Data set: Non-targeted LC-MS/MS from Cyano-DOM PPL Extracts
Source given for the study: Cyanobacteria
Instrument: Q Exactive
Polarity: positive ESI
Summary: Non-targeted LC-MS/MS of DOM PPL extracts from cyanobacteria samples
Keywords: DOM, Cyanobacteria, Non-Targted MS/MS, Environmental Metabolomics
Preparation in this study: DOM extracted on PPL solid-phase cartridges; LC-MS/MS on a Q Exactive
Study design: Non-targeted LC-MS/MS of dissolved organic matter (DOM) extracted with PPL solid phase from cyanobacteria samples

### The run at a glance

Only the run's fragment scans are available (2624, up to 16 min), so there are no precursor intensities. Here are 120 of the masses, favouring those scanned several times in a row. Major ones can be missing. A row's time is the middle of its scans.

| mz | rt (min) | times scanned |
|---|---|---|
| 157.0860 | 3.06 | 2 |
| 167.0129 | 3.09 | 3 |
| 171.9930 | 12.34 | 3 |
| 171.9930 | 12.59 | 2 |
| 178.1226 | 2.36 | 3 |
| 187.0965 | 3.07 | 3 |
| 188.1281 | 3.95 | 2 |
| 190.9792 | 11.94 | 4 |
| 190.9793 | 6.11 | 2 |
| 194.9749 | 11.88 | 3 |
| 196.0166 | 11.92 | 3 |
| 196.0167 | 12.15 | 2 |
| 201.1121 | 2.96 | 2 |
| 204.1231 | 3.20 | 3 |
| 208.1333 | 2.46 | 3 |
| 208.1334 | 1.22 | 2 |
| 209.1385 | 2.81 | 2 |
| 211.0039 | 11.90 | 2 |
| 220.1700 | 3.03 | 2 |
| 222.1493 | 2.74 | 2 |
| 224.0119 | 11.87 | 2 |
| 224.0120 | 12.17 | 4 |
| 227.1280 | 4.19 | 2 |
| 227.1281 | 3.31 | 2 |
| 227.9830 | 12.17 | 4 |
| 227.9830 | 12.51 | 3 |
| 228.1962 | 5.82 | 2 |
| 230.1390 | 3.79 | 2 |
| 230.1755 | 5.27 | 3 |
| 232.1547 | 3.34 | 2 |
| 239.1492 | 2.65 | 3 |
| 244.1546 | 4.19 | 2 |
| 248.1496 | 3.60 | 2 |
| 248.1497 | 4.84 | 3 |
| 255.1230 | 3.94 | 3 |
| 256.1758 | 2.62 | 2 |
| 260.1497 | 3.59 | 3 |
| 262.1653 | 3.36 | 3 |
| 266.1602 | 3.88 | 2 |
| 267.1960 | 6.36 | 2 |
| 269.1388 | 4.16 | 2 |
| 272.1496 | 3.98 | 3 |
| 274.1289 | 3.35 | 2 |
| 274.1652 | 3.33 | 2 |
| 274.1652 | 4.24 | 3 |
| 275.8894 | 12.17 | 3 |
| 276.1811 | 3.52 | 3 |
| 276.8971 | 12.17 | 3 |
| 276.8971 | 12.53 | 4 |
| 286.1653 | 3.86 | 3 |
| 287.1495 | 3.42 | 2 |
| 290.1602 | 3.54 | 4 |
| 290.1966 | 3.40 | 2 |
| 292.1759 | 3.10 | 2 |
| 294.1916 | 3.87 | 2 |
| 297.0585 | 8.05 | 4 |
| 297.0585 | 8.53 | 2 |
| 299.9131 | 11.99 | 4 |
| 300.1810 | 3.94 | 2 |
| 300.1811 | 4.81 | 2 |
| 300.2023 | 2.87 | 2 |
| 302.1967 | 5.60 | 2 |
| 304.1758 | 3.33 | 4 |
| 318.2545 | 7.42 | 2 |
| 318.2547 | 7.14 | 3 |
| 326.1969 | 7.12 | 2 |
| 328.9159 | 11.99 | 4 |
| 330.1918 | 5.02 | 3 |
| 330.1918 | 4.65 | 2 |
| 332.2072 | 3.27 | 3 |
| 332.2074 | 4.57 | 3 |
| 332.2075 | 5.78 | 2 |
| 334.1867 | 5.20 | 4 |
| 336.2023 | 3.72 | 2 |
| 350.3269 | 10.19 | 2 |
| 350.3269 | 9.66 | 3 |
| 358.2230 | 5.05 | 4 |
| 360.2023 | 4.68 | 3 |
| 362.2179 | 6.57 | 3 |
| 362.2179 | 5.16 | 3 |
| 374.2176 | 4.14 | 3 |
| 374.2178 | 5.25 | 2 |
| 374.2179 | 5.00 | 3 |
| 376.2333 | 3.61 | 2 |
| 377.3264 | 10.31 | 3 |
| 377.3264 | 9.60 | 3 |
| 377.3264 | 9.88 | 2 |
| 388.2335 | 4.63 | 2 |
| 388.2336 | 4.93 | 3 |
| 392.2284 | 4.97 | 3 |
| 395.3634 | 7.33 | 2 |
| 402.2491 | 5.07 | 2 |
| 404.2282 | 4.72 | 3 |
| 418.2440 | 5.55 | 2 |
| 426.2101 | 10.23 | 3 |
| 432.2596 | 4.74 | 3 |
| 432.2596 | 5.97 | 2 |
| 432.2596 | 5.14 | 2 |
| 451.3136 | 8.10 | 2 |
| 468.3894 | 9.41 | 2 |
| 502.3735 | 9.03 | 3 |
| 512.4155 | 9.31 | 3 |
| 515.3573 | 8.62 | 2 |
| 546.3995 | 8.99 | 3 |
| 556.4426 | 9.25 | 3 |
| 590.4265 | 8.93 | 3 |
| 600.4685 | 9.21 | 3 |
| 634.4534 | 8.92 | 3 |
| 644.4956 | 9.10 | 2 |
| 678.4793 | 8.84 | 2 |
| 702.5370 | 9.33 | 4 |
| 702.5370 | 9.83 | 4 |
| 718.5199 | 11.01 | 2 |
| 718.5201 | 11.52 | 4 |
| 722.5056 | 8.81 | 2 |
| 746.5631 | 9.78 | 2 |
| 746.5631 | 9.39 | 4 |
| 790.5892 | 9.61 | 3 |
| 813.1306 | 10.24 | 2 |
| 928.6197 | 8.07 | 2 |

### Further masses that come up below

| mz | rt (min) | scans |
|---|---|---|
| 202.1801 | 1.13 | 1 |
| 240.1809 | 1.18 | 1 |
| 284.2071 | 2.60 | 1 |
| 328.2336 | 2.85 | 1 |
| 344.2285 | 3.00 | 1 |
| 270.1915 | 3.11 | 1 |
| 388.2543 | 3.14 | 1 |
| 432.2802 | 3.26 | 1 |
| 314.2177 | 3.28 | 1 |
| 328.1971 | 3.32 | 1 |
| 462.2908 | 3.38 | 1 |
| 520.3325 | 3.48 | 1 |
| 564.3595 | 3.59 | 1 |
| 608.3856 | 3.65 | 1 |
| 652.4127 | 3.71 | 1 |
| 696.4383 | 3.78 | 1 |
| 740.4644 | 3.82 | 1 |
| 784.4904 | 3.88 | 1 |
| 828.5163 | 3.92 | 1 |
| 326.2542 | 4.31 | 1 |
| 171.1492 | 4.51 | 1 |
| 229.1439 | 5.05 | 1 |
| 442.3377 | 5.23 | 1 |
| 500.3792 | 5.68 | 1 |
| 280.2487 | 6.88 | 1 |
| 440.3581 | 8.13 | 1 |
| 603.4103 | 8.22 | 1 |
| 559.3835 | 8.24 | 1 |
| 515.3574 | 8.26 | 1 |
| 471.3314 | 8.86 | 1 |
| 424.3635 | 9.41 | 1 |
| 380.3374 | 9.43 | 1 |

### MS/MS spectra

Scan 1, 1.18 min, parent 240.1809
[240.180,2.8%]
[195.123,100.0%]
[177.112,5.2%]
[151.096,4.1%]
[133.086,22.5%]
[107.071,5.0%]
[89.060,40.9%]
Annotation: [M+NH4]+ of C10H22O5, probably 3,6,9,12-Tetraoxatetradecan-1-ol, CCOCCOCCOCCOCCO.
Candidates for C10H22O5 [M+NH4]+, with the chance of each:
- 3,6,9,12-Tetraoxatetradecan-1-ol, CCOCCOCCOCCOCCO: 73%
- other: 27%
Annotated peaks:
- m/z 89.060 C4H9O2+
- m/z 107.071 C4H11O3+ (*OCCOCCO)
- m/z 151.096 C6H15O4+ (*OCCOCCOCCO)
- m/z 177.112 C8H17O4+
- m/z 195.123 C8H19O5+
- m/z 240.180 C10H26NO5+ precursor

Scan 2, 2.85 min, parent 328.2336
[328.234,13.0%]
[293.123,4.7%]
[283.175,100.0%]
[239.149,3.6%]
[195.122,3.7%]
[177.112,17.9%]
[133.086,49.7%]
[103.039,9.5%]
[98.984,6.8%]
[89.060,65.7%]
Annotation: [M+NH4]+ of C14H30O7; best candidate, uncertain: CCOCCOCCOCCOCCOCCOCCO.
Candidates for C14H30O7 [M+NH4]+, with the chance of each:
- CCOCCOCCOCCOCCOCCOCCO: 62%
- other: 38%
Annotated peaks:
- m/z 89.060 C4H9O2+
- m/z 103.039 C4H7O3+
- m/z 177.112 C8H17O4+
- m/z 283.175 C12H27O7+
- m/z 328.234 C14H34NO7+ precursor

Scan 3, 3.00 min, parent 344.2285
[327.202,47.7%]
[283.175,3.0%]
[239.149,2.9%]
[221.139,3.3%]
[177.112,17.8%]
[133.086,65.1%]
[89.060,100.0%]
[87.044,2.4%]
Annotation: C14H30O8, seen as [M+NH4]+; assigned to heptaethylene glycol, OCCOCCOCCOCCOCCOCCOCCO.
Candidates for C14H30O8 [M+NH4]+, with the chance of each:
- heptaethylene glycol, OCCOCCOCCOCCOCCOCCOCCO: 96%
- other: 4%
Annotated peaks:
- m/z 89.060 C4H9O2+ (*CCOCCO)
- m/z 177.112 C8H17O4+ (*CCOCCOCCOCCO)
- m/z 327.202 C14H31O8+

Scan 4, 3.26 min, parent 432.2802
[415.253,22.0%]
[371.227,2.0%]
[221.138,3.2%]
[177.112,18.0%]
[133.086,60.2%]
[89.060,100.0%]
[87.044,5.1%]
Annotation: [M+NH4]+ of C18H38O10, probably Nonaethylene glycol, OCCOCCOCCOCCOCCOCCOCCOCCOCCO.
Candidates for C18H38O10 [M+NH4]+, with the chance of each:
- Nonaethylene glycol, OCCOCCOCCOCCOCCOCCOCCOCCOCCO: 88%
- other: 12%
Annotated peaks:
- m/z 87.044 C4H7O2+
- m/z 89.060 C4H9O2+ (*CCOCCO)
- m/z 177.112 C8H17O4+ (*CCOCCOCCOCCO)
- m/z 415.253 C18H39O10+

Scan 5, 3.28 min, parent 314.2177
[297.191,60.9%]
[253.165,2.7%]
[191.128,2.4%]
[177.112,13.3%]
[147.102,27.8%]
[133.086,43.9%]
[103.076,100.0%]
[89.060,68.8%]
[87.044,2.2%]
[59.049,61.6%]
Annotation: [M+NH4]+ of C13H28O7, probably hexaethylene glycol monomethyl ether, COCCOCCOCCOCCOCCOCCO.
Candidates for C13H28O7 [M+NH4]+, with the chance of each:
- hexaethylene glycol monomethyl ether, COCCOCCOCCOCCOCCOCCO: 78%
- other: 22%
Annotated peaks:
- m/z 59.049 C3H7O+
- m/z 89.060 C4H9O2+
- m/z 103.076 C5H11O2+ (*CCOCCOC)
- m/z 147.102 C7H15O3+ (*CCOCCOCCOC)
- m/z 297.191 C13H29O7+

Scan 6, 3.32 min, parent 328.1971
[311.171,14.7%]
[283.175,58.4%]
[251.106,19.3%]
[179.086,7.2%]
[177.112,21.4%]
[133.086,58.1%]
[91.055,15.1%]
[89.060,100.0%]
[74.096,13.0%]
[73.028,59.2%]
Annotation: [M+NH4]+ of C13H26O8, probably O=COCCOCCOCCOCCOCCOCCO. Class: Carboxylic acids and derivatives.
Candidates for C13H26O8 [M+NH4]+, with the chance of each:
- O=COCCOCCOCCOCCOCCOCCO: 72%
- other: 28%
Annotated peaks:
- m/z 73.028 C3H5O2+
- m/z 89.060 C4H9O2+ (*CCOCCO)
- m/z 91.055 C7H7+
- m/z 177.112 C8H17O4+ (*CCOCCOCCOCCO)
- m/z 283.175 C12H27O7+
- m/z 311.171 C13H27O8+

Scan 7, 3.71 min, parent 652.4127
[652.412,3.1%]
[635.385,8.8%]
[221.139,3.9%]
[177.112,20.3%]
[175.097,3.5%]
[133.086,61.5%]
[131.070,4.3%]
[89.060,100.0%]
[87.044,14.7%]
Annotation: Formula C28H58O15, ion [M+NH4]+. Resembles HO-PEG14-OH (C(COCCO)OCCOCCOCCOCCOCCOCCOCCOCCOCCOCCOCCOCCO) but not peak for peak; possibly an isomer.
Annotated peaks:
- m/z 87.044 C4H7O2+
- m/z 89.060 C4H9O2+
- m/z 131.070 C6H11O3+
- m/z 175.097 C8H15O4+
- m/z 177.112 C8H17O4+
- m/z 221.139 C10H21O5+
- m/z 635.385 C28H59O15+
- m/z 652.412 C28H62NO15+ precursor

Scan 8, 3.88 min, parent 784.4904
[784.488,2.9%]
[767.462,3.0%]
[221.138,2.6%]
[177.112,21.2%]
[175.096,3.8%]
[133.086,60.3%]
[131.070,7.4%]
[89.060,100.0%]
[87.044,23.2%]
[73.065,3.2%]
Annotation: [M+NH4]+ of C34H70O18, probably HO-PEG17-OH, OCCOCCOCCOCCOCCOCCOCCOCCOCCOCCOCCOCCOCCOCCOCCOCCOCCO.
Candidates for C34H70O18 [M+NH4]+, with the chance of each:
- HO-PEG17-OH, OCCOCCOCCOCCOCCOCCOCCOCCOCCOCCOCCOCCOCCOCCOCCOCCOCCO: 87%
- other: 13%
Annotated peaks:
- m/z 87.044 C4H7O2+
- m/z 89.060 C4H9O2+ (*CCOCCO)
- m/z 131.070 C6H11O3+
- m/z 177.112 C8H17O4+ (*CCOCCOCCOCCO)
- m/z 784.488 C34H74NO18+ precursor

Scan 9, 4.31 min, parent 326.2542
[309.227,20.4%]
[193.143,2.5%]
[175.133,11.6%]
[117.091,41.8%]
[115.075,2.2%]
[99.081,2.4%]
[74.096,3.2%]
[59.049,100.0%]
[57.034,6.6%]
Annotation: [M+NH4]+ of C15H32O6, probably PPG (5), CC(O)COC(C)COC(C)COC(C)COC(C)CO.
Candidates for C15H32O6 [M+NH4]+, with the chance of each:
- PPG (5), CC(O)COC(C)COC(C)COC(C)COC(C)CO: 71%
- OCCCOCCCOCCCOCCCOCCCO: 9%
- CC(O)COCC(C)OC(C)COCC(C)OC(C)CO: 3%
- other: 17%
Annotated peaks:
- m/z 57.034 C3H5O+
- m/z 59.049 C3H7O+
- m/z 117.091 C6H13O2+
- m/z 175.133 C9H19O3+
- m/z 309.227 C15H33O6+

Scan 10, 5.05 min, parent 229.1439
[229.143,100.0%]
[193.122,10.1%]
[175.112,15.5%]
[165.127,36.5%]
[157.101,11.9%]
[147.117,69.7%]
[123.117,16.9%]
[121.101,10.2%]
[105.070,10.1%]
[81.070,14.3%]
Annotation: C12H20O4, [M+H]+: FA 12:2;O2 or an isomer (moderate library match).
Annotated peaks:
- m/z 81.070 C6H9+
- m/z 105.070 C8H9+
- m/z 121.101 C9H13+
- m/z 123.117 C9H15+
- m/z 147.117 C11H15+
- m/z 157.101 C12H13+
- m/z 165.127 C11H17O+
- m/z 175.112 C12H15O+
- m/z 193.122 C12H17O2+
- m/z 229.143 C12H21O4+ precursor

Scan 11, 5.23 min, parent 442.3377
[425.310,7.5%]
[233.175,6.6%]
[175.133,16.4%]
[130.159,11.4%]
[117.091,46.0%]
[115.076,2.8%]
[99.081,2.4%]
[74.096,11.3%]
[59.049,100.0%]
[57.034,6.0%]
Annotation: [M+NH4]+ of C21H44O8, probably PPG (7), CC(O)COC(C)COC(C)COC(C)COC(C)COC(C)COC(C)CO.
Candidates for C21H44O8 [M+NH4]+, with the chance of each:
- PPG (7), CC(O)COC(C)COC(C)COC(C)COC(C)COC(C)COC(C)CO: 85%
- CC(O)COCC(C)OCC(C)OCC(C)OCC(C)OCC(C)OCC(C)O: 3%
- other: 12%
Annotated peaks:
- m/z 57.034 C3H5O+
- m/z 59.049 C3H7O+
- m/z 117.091 C6H13O2+
- m/z 175.133 C9H19O3+
- m/z 233.175 C12H25O4+
- m/z 425.310 C21H45O8+

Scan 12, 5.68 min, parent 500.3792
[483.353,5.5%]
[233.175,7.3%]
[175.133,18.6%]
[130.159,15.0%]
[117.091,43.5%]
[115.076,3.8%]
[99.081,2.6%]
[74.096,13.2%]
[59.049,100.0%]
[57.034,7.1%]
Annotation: [M+NH4]+ of C24H50O9, probably PPG (8), CC(O)COC(C)COC(C)COC(C)COC(C)COC(C)COC(C)COC(C)CO.
Candidates for C24H50O9 [M+NH4]+, with the chance of each:
- PPG (8), CC(O)COC(C)COC(C)COC(C)COC(C)COC(C)COC(C)COC(C)CO: 71%
- CC(O)COC(C)COC(C)COC(C)COCC(C)OCC(C)OCC(C)OCC(C)O: 6%
- other: 23%
Annotated peaks:
- m/z 57.034 C3H5O+
- m/z 59.049 C3H7O+
- m/z 117.091 C6H13O2+
- m/z 175.133 C9H19O3+
- m/z 233.175 C12H25O4+
- m/z 483.353 C24H51O9+

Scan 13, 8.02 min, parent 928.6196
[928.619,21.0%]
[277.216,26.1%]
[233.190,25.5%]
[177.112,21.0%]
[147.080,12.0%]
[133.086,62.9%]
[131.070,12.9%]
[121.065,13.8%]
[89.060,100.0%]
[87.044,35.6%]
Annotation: Tentatively CC(C)(C)CC(C)(C)c1ccc(OCCOCCOCCOCCOCCOCCOCCOCCOCCOCCOCCOCCOCCOCCOCCOCCO)cc1 or a related isomer (C46H86O17, [M+NH4]+).
Candidates for C46H86O17 [M+NH4]+, with the chance of each:
- CC(C)(C)CC(C)(C)c1ccc(OCCOCCOCCOCCOCCOCCOCCOCCOCCOCCOCCOCCOCCOCCOCCOCCO)cc1: 32%
- CCCCCCCCc1ccc(OCCOCCOCCOCCOCCOCCOCCOCCOCCOCCOCCOCCOCCOCCOCCOCCO)cc1: 14%
- other: 54%
Annotated peaks:
- m/z 87.044 C4H7O2+
- m/z 89.060 C4H9O2+
- m/z 121.065 C8H9O+
- m/z 131.070 C6H11O3+
- m/z 147.080 C10H11O+
- m/z 177.112 C8H17O4+
- m/z 233.190 C16H25O+
- m/z 277.216 C18H29O2+
- m/z 928.619 C46H90NO17+ precursor

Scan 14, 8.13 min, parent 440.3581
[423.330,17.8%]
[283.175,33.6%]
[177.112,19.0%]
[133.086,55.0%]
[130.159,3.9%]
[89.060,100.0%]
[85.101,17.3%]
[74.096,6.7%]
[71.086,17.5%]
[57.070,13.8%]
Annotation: Tentatively CCCCCCCCCCOCCOCCOCCOCCOCCOCCO or a related isomer (C22H46O7, [M+NH4]+).
Annotated peaks:
- m/z 57.070 C4H9+
- m/z 71.086 C5H11+
- m/z 85.101 C6H13+
- m/z 89.060 C4H9O2+
- m/z 177.112 C8H17O4+
- m/z 283.175 C12H27O7+
- m/z 423.330 C22H47O7+

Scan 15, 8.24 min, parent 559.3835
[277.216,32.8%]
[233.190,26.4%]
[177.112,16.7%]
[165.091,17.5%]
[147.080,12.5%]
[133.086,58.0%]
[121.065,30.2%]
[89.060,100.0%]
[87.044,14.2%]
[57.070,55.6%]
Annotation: [M+H]+ of C30H54O9, probably Anapoe-X-114, CC(C)(C)CC(C)(C)c1ccc(OCCOCCOCCOCCOCCOCCOCCOCCO)cc1.
Candidates for C30H54O9 [M+H]+, with the chance of each:
- Anapoe-X-114, CC(C)(C)CC(C)(C)c1ccc(OCCOCCOCCOCCOCCOCCOCCOCCO)cc1: 70%
- other: 30%
Annotated peaks:
- m/z 57.070 C4H9+ (*C(C)(C)C)
- m/z 87.044 C4H7O2+
- m/z 89.060 C4H9O2+ (*CCOCCO)
- m/z 121.065 C8H9O+
- m/z 147.080 C10H11O+
- m/z 165.091 C10H13O2+
- m/z 177.112 C8H17O4+ (*CCOCCOCCOCCO)
- m/z 233.190 C16H25O+ (*CCOc1ccc(C(C)(C)CC(C)(C)C)cc1)
- m/z 277.216 C18H29O2+ (*CCOCCOc1ccc(C(C)(C)CC(C)(C)C)cc1)

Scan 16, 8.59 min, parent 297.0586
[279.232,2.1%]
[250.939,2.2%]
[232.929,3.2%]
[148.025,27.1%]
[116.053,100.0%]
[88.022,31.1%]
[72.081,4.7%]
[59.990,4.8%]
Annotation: [M+H]+, C10H20N2S4, CCN(CC)C(=S)SSC(=S)N(CC)CC, Disulfiram [level 2]

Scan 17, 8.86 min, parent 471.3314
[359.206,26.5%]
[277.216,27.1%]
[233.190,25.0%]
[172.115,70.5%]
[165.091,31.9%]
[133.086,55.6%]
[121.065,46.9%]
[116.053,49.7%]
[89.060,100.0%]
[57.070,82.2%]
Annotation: [M+H]+ of C26H46O7, probably CC(C)(C)CC(C)(C)c1ccc(OCCOCCOCCOCCOCCOCCO)cc1.
Candidates for C26H46O7 [M+H]+, with the chance of each:
- CC(C)(C)CC(C)(C)c1ccc(OCCOCCOCCOCCOCCOCCO)cc1: 73%
- other: 27%
Annotated peaks:
- m/z 57.070 C4H9+ (*C(C)(C)C)
- m/z 121.065 C8H9O+
- m/z 165.091 C10H13O2+
- m/z 233.190 C16H25O+ (*CCOc1ccc(C(C)(C)CC(C)(C)C)cc1)
- m/z 277.216 C18H29O2+ (*CCOCCOc1ccc(C(C)(C)CC(C)(C)C)cc1)
- m/z 359.206 C18H31O7+ (*c1ccc(OCCOCCOCCOCCOCCOCCO)cc1)

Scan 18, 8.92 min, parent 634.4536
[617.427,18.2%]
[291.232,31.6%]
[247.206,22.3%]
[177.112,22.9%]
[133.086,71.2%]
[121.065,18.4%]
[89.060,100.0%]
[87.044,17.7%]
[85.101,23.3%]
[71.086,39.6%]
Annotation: Neutral formula C33H60O10 ([M+NH4]+); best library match Nonoxynol-9, SMILES CCCCCCCCCc1ccc(OCCOCCOCCOCCOCCOCCOCCOCCOCCO)cc1.
Annotated peaks:
- m/z 71.086 C5H11+ (*CCCCC)
- m/z 85.101 C6H13+ (*CCCCCC)
- m/z 87.044 C4H7O2+
- m/z 89.060 C4H9O2+ (*CCOCCO)
- m/z 121.065 C8H9O+
- m/z 177.112 C8H17O4+ (*CCOCCOCCOCCO)
- m/z 247.206 C17H27O+ (*CCOc1ccc(CCCCCCCCC)cc1)
- m/z 291.232 C19H31O2+ (*CCOCCOc1ccc(CCCCCCCCC)cc1)
- m/z 617.427 C33H61O10+

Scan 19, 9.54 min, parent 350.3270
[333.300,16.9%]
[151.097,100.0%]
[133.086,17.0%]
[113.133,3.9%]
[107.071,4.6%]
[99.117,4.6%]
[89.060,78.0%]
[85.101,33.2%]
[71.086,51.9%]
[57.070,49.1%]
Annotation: Tentatively 2-[2-(2-tridecoxyethoxy)ethoxy]ethanol, CCCCCCCCCCCCCOCCOCCOCCO or a related isomer (C19H40O4, [M+NH4]+). Class: Organooxygen compounds.
Annotated peaks:
- m/z 57.070 C4H9+
- m/z 71.086 C5H11+
- m/z 85.101 C6H13+
- m/z 99.117 C7H15+
- m/z 107.071 C4H11O3+
- m/z 151.097 C6H15O4+
- m/z 333.300 C19H41O4+

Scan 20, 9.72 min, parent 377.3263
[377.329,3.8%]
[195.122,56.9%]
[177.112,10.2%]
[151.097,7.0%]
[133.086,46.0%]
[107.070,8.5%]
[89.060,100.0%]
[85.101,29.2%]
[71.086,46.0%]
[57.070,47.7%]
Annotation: Tentatively 2-[2-[2-(2-tridecoxyethoxy)ethoxy]ethoxy]ethanol, CCCCCCCCCCCCCOCCOCCOCCOCCO or a related isomer (C21H44O5, [M+H]+). Class: Organooxygen compounds.
Annotated peaks:
- m/z 57.070 C4H9+
- m/z 71.086 C5H11+
- m/z 85.101 C6H13+
- m/z 107.070 C4H11O3+
- m/z 151.097 C6H15O4+
- m/z 195.122 C8H19O5+
- m/z 377.329 C21H45O5+ precursor

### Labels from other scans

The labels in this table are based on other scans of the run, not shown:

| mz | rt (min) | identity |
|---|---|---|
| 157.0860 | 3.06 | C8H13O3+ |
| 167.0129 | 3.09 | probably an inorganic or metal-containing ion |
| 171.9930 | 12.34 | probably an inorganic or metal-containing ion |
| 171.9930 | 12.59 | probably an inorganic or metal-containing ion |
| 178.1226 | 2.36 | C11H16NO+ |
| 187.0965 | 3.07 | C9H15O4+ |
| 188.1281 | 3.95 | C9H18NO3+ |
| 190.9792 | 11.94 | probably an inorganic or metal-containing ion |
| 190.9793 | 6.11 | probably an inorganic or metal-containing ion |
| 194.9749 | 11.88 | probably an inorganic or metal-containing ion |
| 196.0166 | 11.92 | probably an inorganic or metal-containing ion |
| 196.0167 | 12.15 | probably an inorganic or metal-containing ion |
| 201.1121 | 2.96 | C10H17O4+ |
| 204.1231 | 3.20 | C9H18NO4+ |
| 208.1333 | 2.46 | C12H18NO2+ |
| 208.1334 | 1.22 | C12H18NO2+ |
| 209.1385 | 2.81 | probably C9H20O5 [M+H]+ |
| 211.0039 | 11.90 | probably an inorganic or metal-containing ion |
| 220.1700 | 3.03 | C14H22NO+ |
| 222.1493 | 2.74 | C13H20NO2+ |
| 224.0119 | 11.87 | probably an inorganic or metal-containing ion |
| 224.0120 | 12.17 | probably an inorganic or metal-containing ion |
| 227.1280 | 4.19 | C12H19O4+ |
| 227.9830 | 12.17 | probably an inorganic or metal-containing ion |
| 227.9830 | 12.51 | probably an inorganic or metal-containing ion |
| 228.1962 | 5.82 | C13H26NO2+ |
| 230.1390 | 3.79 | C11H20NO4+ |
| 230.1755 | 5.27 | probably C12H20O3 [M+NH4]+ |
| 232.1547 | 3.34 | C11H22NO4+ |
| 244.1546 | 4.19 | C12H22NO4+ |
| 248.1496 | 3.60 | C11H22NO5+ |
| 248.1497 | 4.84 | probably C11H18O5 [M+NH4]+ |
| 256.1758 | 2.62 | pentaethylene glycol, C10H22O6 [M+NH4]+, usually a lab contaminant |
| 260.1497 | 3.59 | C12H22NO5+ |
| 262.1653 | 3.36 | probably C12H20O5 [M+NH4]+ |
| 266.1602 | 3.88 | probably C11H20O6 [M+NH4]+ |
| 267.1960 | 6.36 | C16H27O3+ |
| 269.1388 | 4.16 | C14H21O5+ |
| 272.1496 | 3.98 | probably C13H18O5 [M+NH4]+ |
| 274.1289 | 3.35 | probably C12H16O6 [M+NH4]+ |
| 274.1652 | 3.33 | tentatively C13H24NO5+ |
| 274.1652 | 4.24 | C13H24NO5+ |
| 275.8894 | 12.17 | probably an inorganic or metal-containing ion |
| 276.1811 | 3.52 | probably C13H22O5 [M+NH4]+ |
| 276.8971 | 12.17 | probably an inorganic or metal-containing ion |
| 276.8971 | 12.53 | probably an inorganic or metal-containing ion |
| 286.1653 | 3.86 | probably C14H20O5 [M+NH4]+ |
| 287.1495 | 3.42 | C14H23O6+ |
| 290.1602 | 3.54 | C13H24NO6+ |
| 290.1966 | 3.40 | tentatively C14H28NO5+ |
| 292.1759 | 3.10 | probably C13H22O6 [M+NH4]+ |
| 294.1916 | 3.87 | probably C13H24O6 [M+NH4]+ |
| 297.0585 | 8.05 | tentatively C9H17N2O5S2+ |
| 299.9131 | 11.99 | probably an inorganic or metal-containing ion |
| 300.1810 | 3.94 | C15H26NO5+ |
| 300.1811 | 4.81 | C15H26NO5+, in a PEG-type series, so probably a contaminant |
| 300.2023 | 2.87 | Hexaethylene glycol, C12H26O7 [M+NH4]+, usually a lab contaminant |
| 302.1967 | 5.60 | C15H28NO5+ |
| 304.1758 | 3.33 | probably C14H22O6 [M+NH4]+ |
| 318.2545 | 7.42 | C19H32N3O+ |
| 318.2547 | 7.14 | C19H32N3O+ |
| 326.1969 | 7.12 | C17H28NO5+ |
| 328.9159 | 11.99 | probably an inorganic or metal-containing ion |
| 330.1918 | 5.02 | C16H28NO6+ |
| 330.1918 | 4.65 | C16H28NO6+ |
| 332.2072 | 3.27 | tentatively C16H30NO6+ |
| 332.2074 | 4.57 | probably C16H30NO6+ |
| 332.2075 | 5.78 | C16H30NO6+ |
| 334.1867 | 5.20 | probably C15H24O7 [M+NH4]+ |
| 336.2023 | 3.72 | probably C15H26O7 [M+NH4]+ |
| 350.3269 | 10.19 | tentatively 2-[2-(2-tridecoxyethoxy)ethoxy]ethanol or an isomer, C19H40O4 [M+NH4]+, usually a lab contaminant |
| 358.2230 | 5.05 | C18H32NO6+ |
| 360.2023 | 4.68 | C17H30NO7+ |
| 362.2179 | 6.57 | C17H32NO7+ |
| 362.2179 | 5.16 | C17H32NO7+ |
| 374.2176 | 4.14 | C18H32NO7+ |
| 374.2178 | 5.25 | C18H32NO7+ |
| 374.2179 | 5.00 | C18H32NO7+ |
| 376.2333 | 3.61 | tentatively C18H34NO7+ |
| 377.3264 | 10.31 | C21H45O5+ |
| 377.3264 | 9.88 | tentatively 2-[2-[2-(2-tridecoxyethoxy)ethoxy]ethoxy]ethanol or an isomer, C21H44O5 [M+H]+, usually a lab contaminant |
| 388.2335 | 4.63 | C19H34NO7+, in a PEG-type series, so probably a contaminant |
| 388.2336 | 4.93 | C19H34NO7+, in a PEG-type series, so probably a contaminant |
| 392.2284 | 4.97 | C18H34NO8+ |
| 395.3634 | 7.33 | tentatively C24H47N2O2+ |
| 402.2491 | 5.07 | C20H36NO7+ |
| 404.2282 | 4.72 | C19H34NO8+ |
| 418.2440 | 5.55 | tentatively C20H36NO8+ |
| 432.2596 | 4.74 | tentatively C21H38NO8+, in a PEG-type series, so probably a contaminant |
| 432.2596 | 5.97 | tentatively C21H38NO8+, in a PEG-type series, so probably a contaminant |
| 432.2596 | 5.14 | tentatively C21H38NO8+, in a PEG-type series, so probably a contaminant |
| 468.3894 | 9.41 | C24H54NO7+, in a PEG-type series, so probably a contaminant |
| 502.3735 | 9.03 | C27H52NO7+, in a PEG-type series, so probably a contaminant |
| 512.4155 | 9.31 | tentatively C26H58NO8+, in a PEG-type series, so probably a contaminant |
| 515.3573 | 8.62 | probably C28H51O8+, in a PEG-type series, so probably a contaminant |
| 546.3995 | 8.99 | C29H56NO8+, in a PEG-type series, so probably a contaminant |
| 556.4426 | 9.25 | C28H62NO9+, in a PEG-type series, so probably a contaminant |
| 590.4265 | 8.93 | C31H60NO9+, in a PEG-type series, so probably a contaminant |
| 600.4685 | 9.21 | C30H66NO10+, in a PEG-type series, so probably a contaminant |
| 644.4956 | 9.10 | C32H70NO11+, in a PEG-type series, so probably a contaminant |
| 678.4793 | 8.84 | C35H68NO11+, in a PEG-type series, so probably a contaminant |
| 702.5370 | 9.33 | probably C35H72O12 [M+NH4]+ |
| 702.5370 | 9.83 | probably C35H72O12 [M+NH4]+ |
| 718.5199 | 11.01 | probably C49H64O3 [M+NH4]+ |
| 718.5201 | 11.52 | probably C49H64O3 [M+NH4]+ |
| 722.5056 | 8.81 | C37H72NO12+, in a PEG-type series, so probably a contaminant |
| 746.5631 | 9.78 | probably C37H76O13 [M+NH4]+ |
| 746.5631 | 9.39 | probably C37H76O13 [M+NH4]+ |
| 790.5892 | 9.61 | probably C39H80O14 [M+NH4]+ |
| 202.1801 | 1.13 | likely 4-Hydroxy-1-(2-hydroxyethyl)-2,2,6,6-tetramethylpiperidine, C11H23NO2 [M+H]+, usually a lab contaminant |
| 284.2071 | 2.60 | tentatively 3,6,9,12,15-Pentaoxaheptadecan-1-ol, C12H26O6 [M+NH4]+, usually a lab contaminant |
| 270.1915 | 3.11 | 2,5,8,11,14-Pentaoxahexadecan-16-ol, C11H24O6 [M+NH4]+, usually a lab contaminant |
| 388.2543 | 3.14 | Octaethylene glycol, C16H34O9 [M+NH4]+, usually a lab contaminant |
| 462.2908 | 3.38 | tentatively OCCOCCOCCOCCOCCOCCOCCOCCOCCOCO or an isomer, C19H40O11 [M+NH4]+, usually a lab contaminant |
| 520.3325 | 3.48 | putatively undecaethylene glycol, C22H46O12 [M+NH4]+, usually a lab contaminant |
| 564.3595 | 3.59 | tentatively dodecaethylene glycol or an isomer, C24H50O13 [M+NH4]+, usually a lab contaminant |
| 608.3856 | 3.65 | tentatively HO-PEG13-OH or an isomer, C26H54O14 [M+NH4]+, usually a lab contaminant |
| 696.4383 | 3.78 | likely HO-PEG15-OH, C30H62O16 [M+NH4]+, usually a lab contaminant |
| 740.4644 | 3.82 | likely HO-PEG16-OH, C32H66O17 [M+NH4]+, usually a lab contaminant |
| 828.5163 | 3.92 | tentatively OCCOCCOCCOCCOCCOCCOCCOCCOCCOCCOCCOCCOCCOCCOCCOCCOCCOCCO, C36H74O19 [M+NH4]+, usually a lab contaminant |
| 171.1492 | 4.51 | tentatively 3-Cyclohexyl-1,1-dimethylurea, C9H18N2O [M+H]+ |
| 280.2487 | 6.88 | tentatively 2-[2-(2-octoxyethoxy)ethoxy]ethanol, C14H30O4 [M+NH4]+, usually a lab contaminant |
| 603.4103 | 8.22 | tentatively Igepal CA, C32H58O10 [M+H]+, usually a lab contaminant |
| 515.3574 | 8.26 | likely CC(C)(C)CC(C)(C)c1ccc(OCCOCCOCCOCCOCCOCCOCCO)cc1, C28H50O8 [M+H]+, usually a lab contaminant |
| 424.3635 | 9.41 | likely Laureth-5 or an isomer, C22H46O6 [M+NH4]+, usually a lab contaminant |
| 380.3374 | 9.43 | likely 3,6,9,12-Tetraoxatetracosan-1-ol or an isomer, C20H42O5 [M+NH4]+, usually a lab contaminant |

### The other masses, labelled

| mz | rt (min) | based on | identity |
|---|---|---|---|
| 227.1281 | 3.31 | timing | probably [M+H-H2O]+ of the molecule that gives 262.1653 (C12H20O5) |
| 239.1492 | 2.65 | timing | probably [M+H]+ of the molecule that gives 256.1758 (pentaethylene glycol), usually a lab contaminant |
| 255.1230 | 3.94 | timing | probably [M+H]+ of the molecule that gives 272.1496 (C13H18O5) |
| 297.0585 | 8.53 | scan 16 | putatively Disulfiram, C10H20N2S4 [M+H]+ |
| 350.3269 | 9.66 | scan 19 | tentatively 2-[2-(2-tridecoxyethoxy)ethoxy]ethanol or an isomer, C19H40O4 [M+NH4]+, usually a lab contaminant |
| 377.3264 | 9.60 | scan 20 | tentatively 2-[2-[2-(2-tridecoxyethoxy)ethoxy]ethoxy]ethanol or an isomer, C21H44O5 [M+H]+, usually a lab contaminant |
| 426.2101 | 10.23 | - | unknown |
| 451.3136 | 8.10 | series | likely an ethoxylated polymer, one of a series with steps of C2H4O |
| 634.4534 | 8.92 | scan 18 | putatively Nonoxynol-9, C33H60O10 [M+NH4]+, usually a lab contaminant |
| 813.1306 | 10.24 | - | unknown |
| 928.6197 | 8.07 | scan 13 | tentatively CC(C)(C)CC(C)(C)c1ccc(OCCOCCOCCOCCOCCOCCOCCOCCOCCOCCOCCOCCOCCOCCOCCOCCO)cc1 or an isomer, C46H86O17 [M+NH4]+, usually a lab contaminant |
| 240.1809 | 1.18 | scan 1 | likely 3,6,9,12-Tetraoxatetradecan-1-ol, C10H22O5 [M+NH4]+, usually a lab contaminant |
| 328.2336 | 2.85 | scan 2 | tentatively CCOCCOCCOCCOCCOCCOCCO, C14H30O7 [M+NH4]+, usually a lab contaminant |
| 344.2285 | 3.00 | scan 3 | heptaethylene glycol, C14H30O8 [M+NH4]+, usually a lab contaminant |
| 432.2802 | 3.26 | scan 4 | likely Nonaethylene glycol, C18H38O10 [M+NH4]+, usually a lab contaminant |
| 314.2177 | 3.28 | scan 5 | likely hexaethylene glycol monomethyl ether, C13H28O7 [M+NH4]+, usually a lab contaminant |
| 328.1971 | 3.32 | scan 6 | likely O=COCCOCCOCCOCCOCCOCCO, C13H26O8 [M+NH4]+, usually a lab contaminant |
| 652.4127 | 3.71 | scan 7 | tentatively HO-PEG14-OH or an isomer, C28H58O15 [M+NH4]+, usually a lab contaminant |
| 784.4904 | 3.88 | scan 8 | likely HO-PEG17-OH, C34H70O18 [M+NH4]+, usually a lab contaminant |
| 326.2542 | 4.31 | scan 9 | likely PPG (5), C15H32O6 [M+NH4]+, usually a lab contaminant |
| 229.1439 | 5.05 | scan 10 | tentatively FA 12:2;O2 or an isomer, C12H20O4 [M+H]+ |
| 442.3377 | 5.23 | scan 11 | likely PPG (7), C21H44O8 [M+NH4]+, usually a lab contaminant |
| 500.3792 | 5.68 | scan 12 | likely PPG (8), C24H50O9 [M+NH4]+, usually a lab contaminant |
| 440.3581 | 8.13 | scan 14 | tentatively CCCCCCCCCCOCCOCCOCCOCCOCCOCCO or an isomer, C22H46O7 [M+NH4]+, usually a lab contaminant |
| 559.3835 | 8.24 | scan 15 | likely Anapoe-X-114, C30H54O9 [M+H]+, usually a lab contaminant |
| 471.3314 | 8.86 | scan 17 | likely CC(C)(C)CC(C)(C)c1ccc(OCCOCCOCCOCCOCCOCCO)cc1, C26H46O7 [M+H]+, usually a lab contaminant |

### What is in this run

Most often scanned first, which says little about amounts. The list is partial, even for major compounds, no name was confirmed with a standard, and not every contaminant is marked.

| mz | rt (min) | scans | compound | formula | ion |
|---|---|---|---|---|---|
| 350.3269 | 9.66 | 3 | tentatively 2-[2-(2-tridecoxyethoxy)ethoxy]ethanol or an isomer, usually a lab contaminant | C19H40O4 | [M+NH4]+ |
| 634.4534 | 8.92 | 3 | putatively Nonoxynol-9, usually a lab contaminant | C33H60O10 | [M+NH4]+ |
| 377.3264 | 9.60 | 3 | tentatively 2-[2-[2-(2-tridecoxyethoxy)ethoxy]ethoxy]ethanol or an isomer, usually a lab contaminant | C21H44O5 | [M+H]+ |
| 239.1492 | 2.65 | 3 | pentaethylene glycol, usually a lab contaminant | C10H22O6 | probably [M+H]+ |
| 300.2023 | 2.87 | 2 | Hexaethylene glycol, usually a lab contaminant | C12H26O7 | [M+NH4]+ |
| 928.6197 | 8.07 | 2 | tentatively CC(C)(C)CC(C)(C)c1ccc(OCCOCCOCCOCCOCCOCCOCCOCCOCCOCCOCCOCCOCCOCCOCCOCCO)cc1 or an isomer, usually a lab contaminant | C46H86O17 | [M+NH4]+ |
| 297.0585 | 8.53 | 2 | putatively Disulfiram | C10H20N2S4 | [M+H]+ |
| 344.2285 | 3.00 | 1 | heptaethylene glycol, usually a lab contaminant | C14H30O8 | [M+NH4]+ |
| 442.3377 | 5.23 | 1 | likely PPG (7), usually a lab contaminant | C21H44O8 | [M+NH4]+ |
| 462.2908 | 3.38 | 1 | tentatively OCCOCCOCCOCCOCCOCCOCCOCCOCCOCO or an isomer, usually a lab contaminant | C19H40O11 | [M+NH4]+ |
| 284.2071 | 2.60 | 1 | tentatively 3,6,9,12,15-Pentaoxaheptadecan-1-ol, usually a lab contaminant | C12H26O6 | [M+NH4]+ |
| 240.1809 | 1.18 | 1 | likely 3,6,9,12-Tetraoxatetradecan-1-ol, usually a lab contaminant | C10H22O5 | [M+NH4]+ |
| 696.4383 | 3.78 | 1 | likely HO-PEG15-OH, usually a lab contaminant | C30H62O16 | [M+NH4]+ |
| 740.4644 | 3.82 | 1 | likely HO-PEG16-OH, usually a lab contaminant | C32H66O17 | [M+NH4]+ |
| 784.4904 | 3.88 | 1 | likely HO-PEG17-OH, usually a lab contaminant | C34H70O18 | [M+NH4]+ |
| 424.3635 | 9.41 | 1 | likely Laureth-5 or an isomer, usually a lab contaminant | C22H46O6 | [M+NH4]+ |
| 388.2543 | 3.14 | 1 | Octaethylene glycol, usually a lab contaminant | C16H34O9 | [M+NH4]+ |
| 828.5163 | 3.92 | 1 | tentatively OCCOCCOCCOCCOCCOCCOCCOCCOCCOCCOCCOCCOCCOCCOCCOCCOCCOCCO, usually a lab contaminant | C36H74O19 | [M+NH4]+ |
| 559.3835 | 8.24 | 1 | likely Anapoe-X-114, usually a lab contaminant | C30H54O9 | [M+H]+ |
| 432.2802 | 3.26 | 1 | likely Nonaethylene glycol, usually a lab contaminant | C18H38O10 | [M+NH4]+ |
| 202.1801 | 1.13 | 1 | likely 4-Hydroxy-1-(2-hydroxyethyl)-2,2,6,6-tetramethylpiperidine, usually a lab contaminant | C11H23NO2 | [M+H]+ |
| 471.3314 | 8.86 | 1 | likely CC(C)(C)CC(C)(C)c1ccc(OCCOCCOCCOCCOCCOCCO)cc1, usually a lab contaminant | C26H46O7 | [M+H]+ |
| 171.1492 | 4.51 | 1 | tentatively 3-Cyclohexyl-1,1-dimethylurea | C9H18N2O | [M+H]+ |
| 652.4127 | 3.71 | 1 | tentatively HO-PEG14-OH or an isomer, usually a lab contaminant | C28H58O15 | [M+NH4]+ |
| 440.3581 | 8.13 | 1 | tentatively CCCCCCCCCCOCCOCCOCCOCCOCCOCCO or an isomer, usually a lab contaminant | C22H46O7 | [M+NH4]+ |
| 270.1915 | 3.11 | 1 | 2,5,8,11,14-Pentaoxahexadecan-16-ol, usually a lab contaminant | C11H24O6 | [M+NH4]+ |
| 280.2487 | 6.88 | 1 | tentatively 2-[2-(2-octoxyethoxy)ethoxy]ethanol, usually a lab contaminant | C14H30O4 | [M+NH4]+ |
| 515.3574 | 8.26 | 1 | likely CC(C)(C)CC(C)(C)c1ccc(OCCOCCOCCOCCOCCOCCOCCO)cc1, usually a lab contaminant | C28H50O8 | [M+H]+ |
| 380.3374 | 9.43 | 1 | likely 3,6,9,12-Tetraoxatetracosan-1-ol or an isomer, usually a lab contaminant | C20H42O5 | [M+NH4]+ |
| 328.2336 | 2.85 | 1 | tentatively CCOCCOCCOCCOCCOCCOCCO, usually a lab contaminant | C14H30O7 | [M+NH4]+ |
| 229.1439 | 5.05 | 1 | tentatively FA 12:2;O2 or an isomer | C12H20O4 | [M+H]+ |
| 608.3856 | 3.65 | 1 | tentatively HO-PEG13-OH or an isomer, usually a lab contaminant | C26H54O14 | [M+NH4]+ |
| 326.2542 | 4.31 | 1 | likely PPG (5), usually a lab contaminant | C15H32O6 | [M+NH4]+ |
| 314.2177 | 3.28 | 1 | likely hexaethylene glycol monomethyl ether, usually a lab contaminant | C13H28O7 | [M+NH4]+ |
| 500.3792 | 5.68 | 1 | likely PPG (8), usually a lab contaminant | C24H50O9 | [M+NH4]+ |
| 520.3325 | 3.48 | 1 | putatively undecaethylene glycol, usually a lab contaminant | C22H46O12 | [M+NH4]+ |
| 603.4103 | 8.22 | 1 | tentatively Igepal CA, usually a lab contaminant | C32H58O10 | [M+H]+ |
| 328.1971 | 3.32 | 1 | likely O=COCCOCCOCCOCCOCCOCCO, usually a lab contaminant | C13H26O8 | [M+NH4]+ |
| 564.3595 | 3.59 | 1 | tentatively dodecaethylene glycol or an isomer, usually a lab contaminant | C24H50O13 | [M+NH4]+ |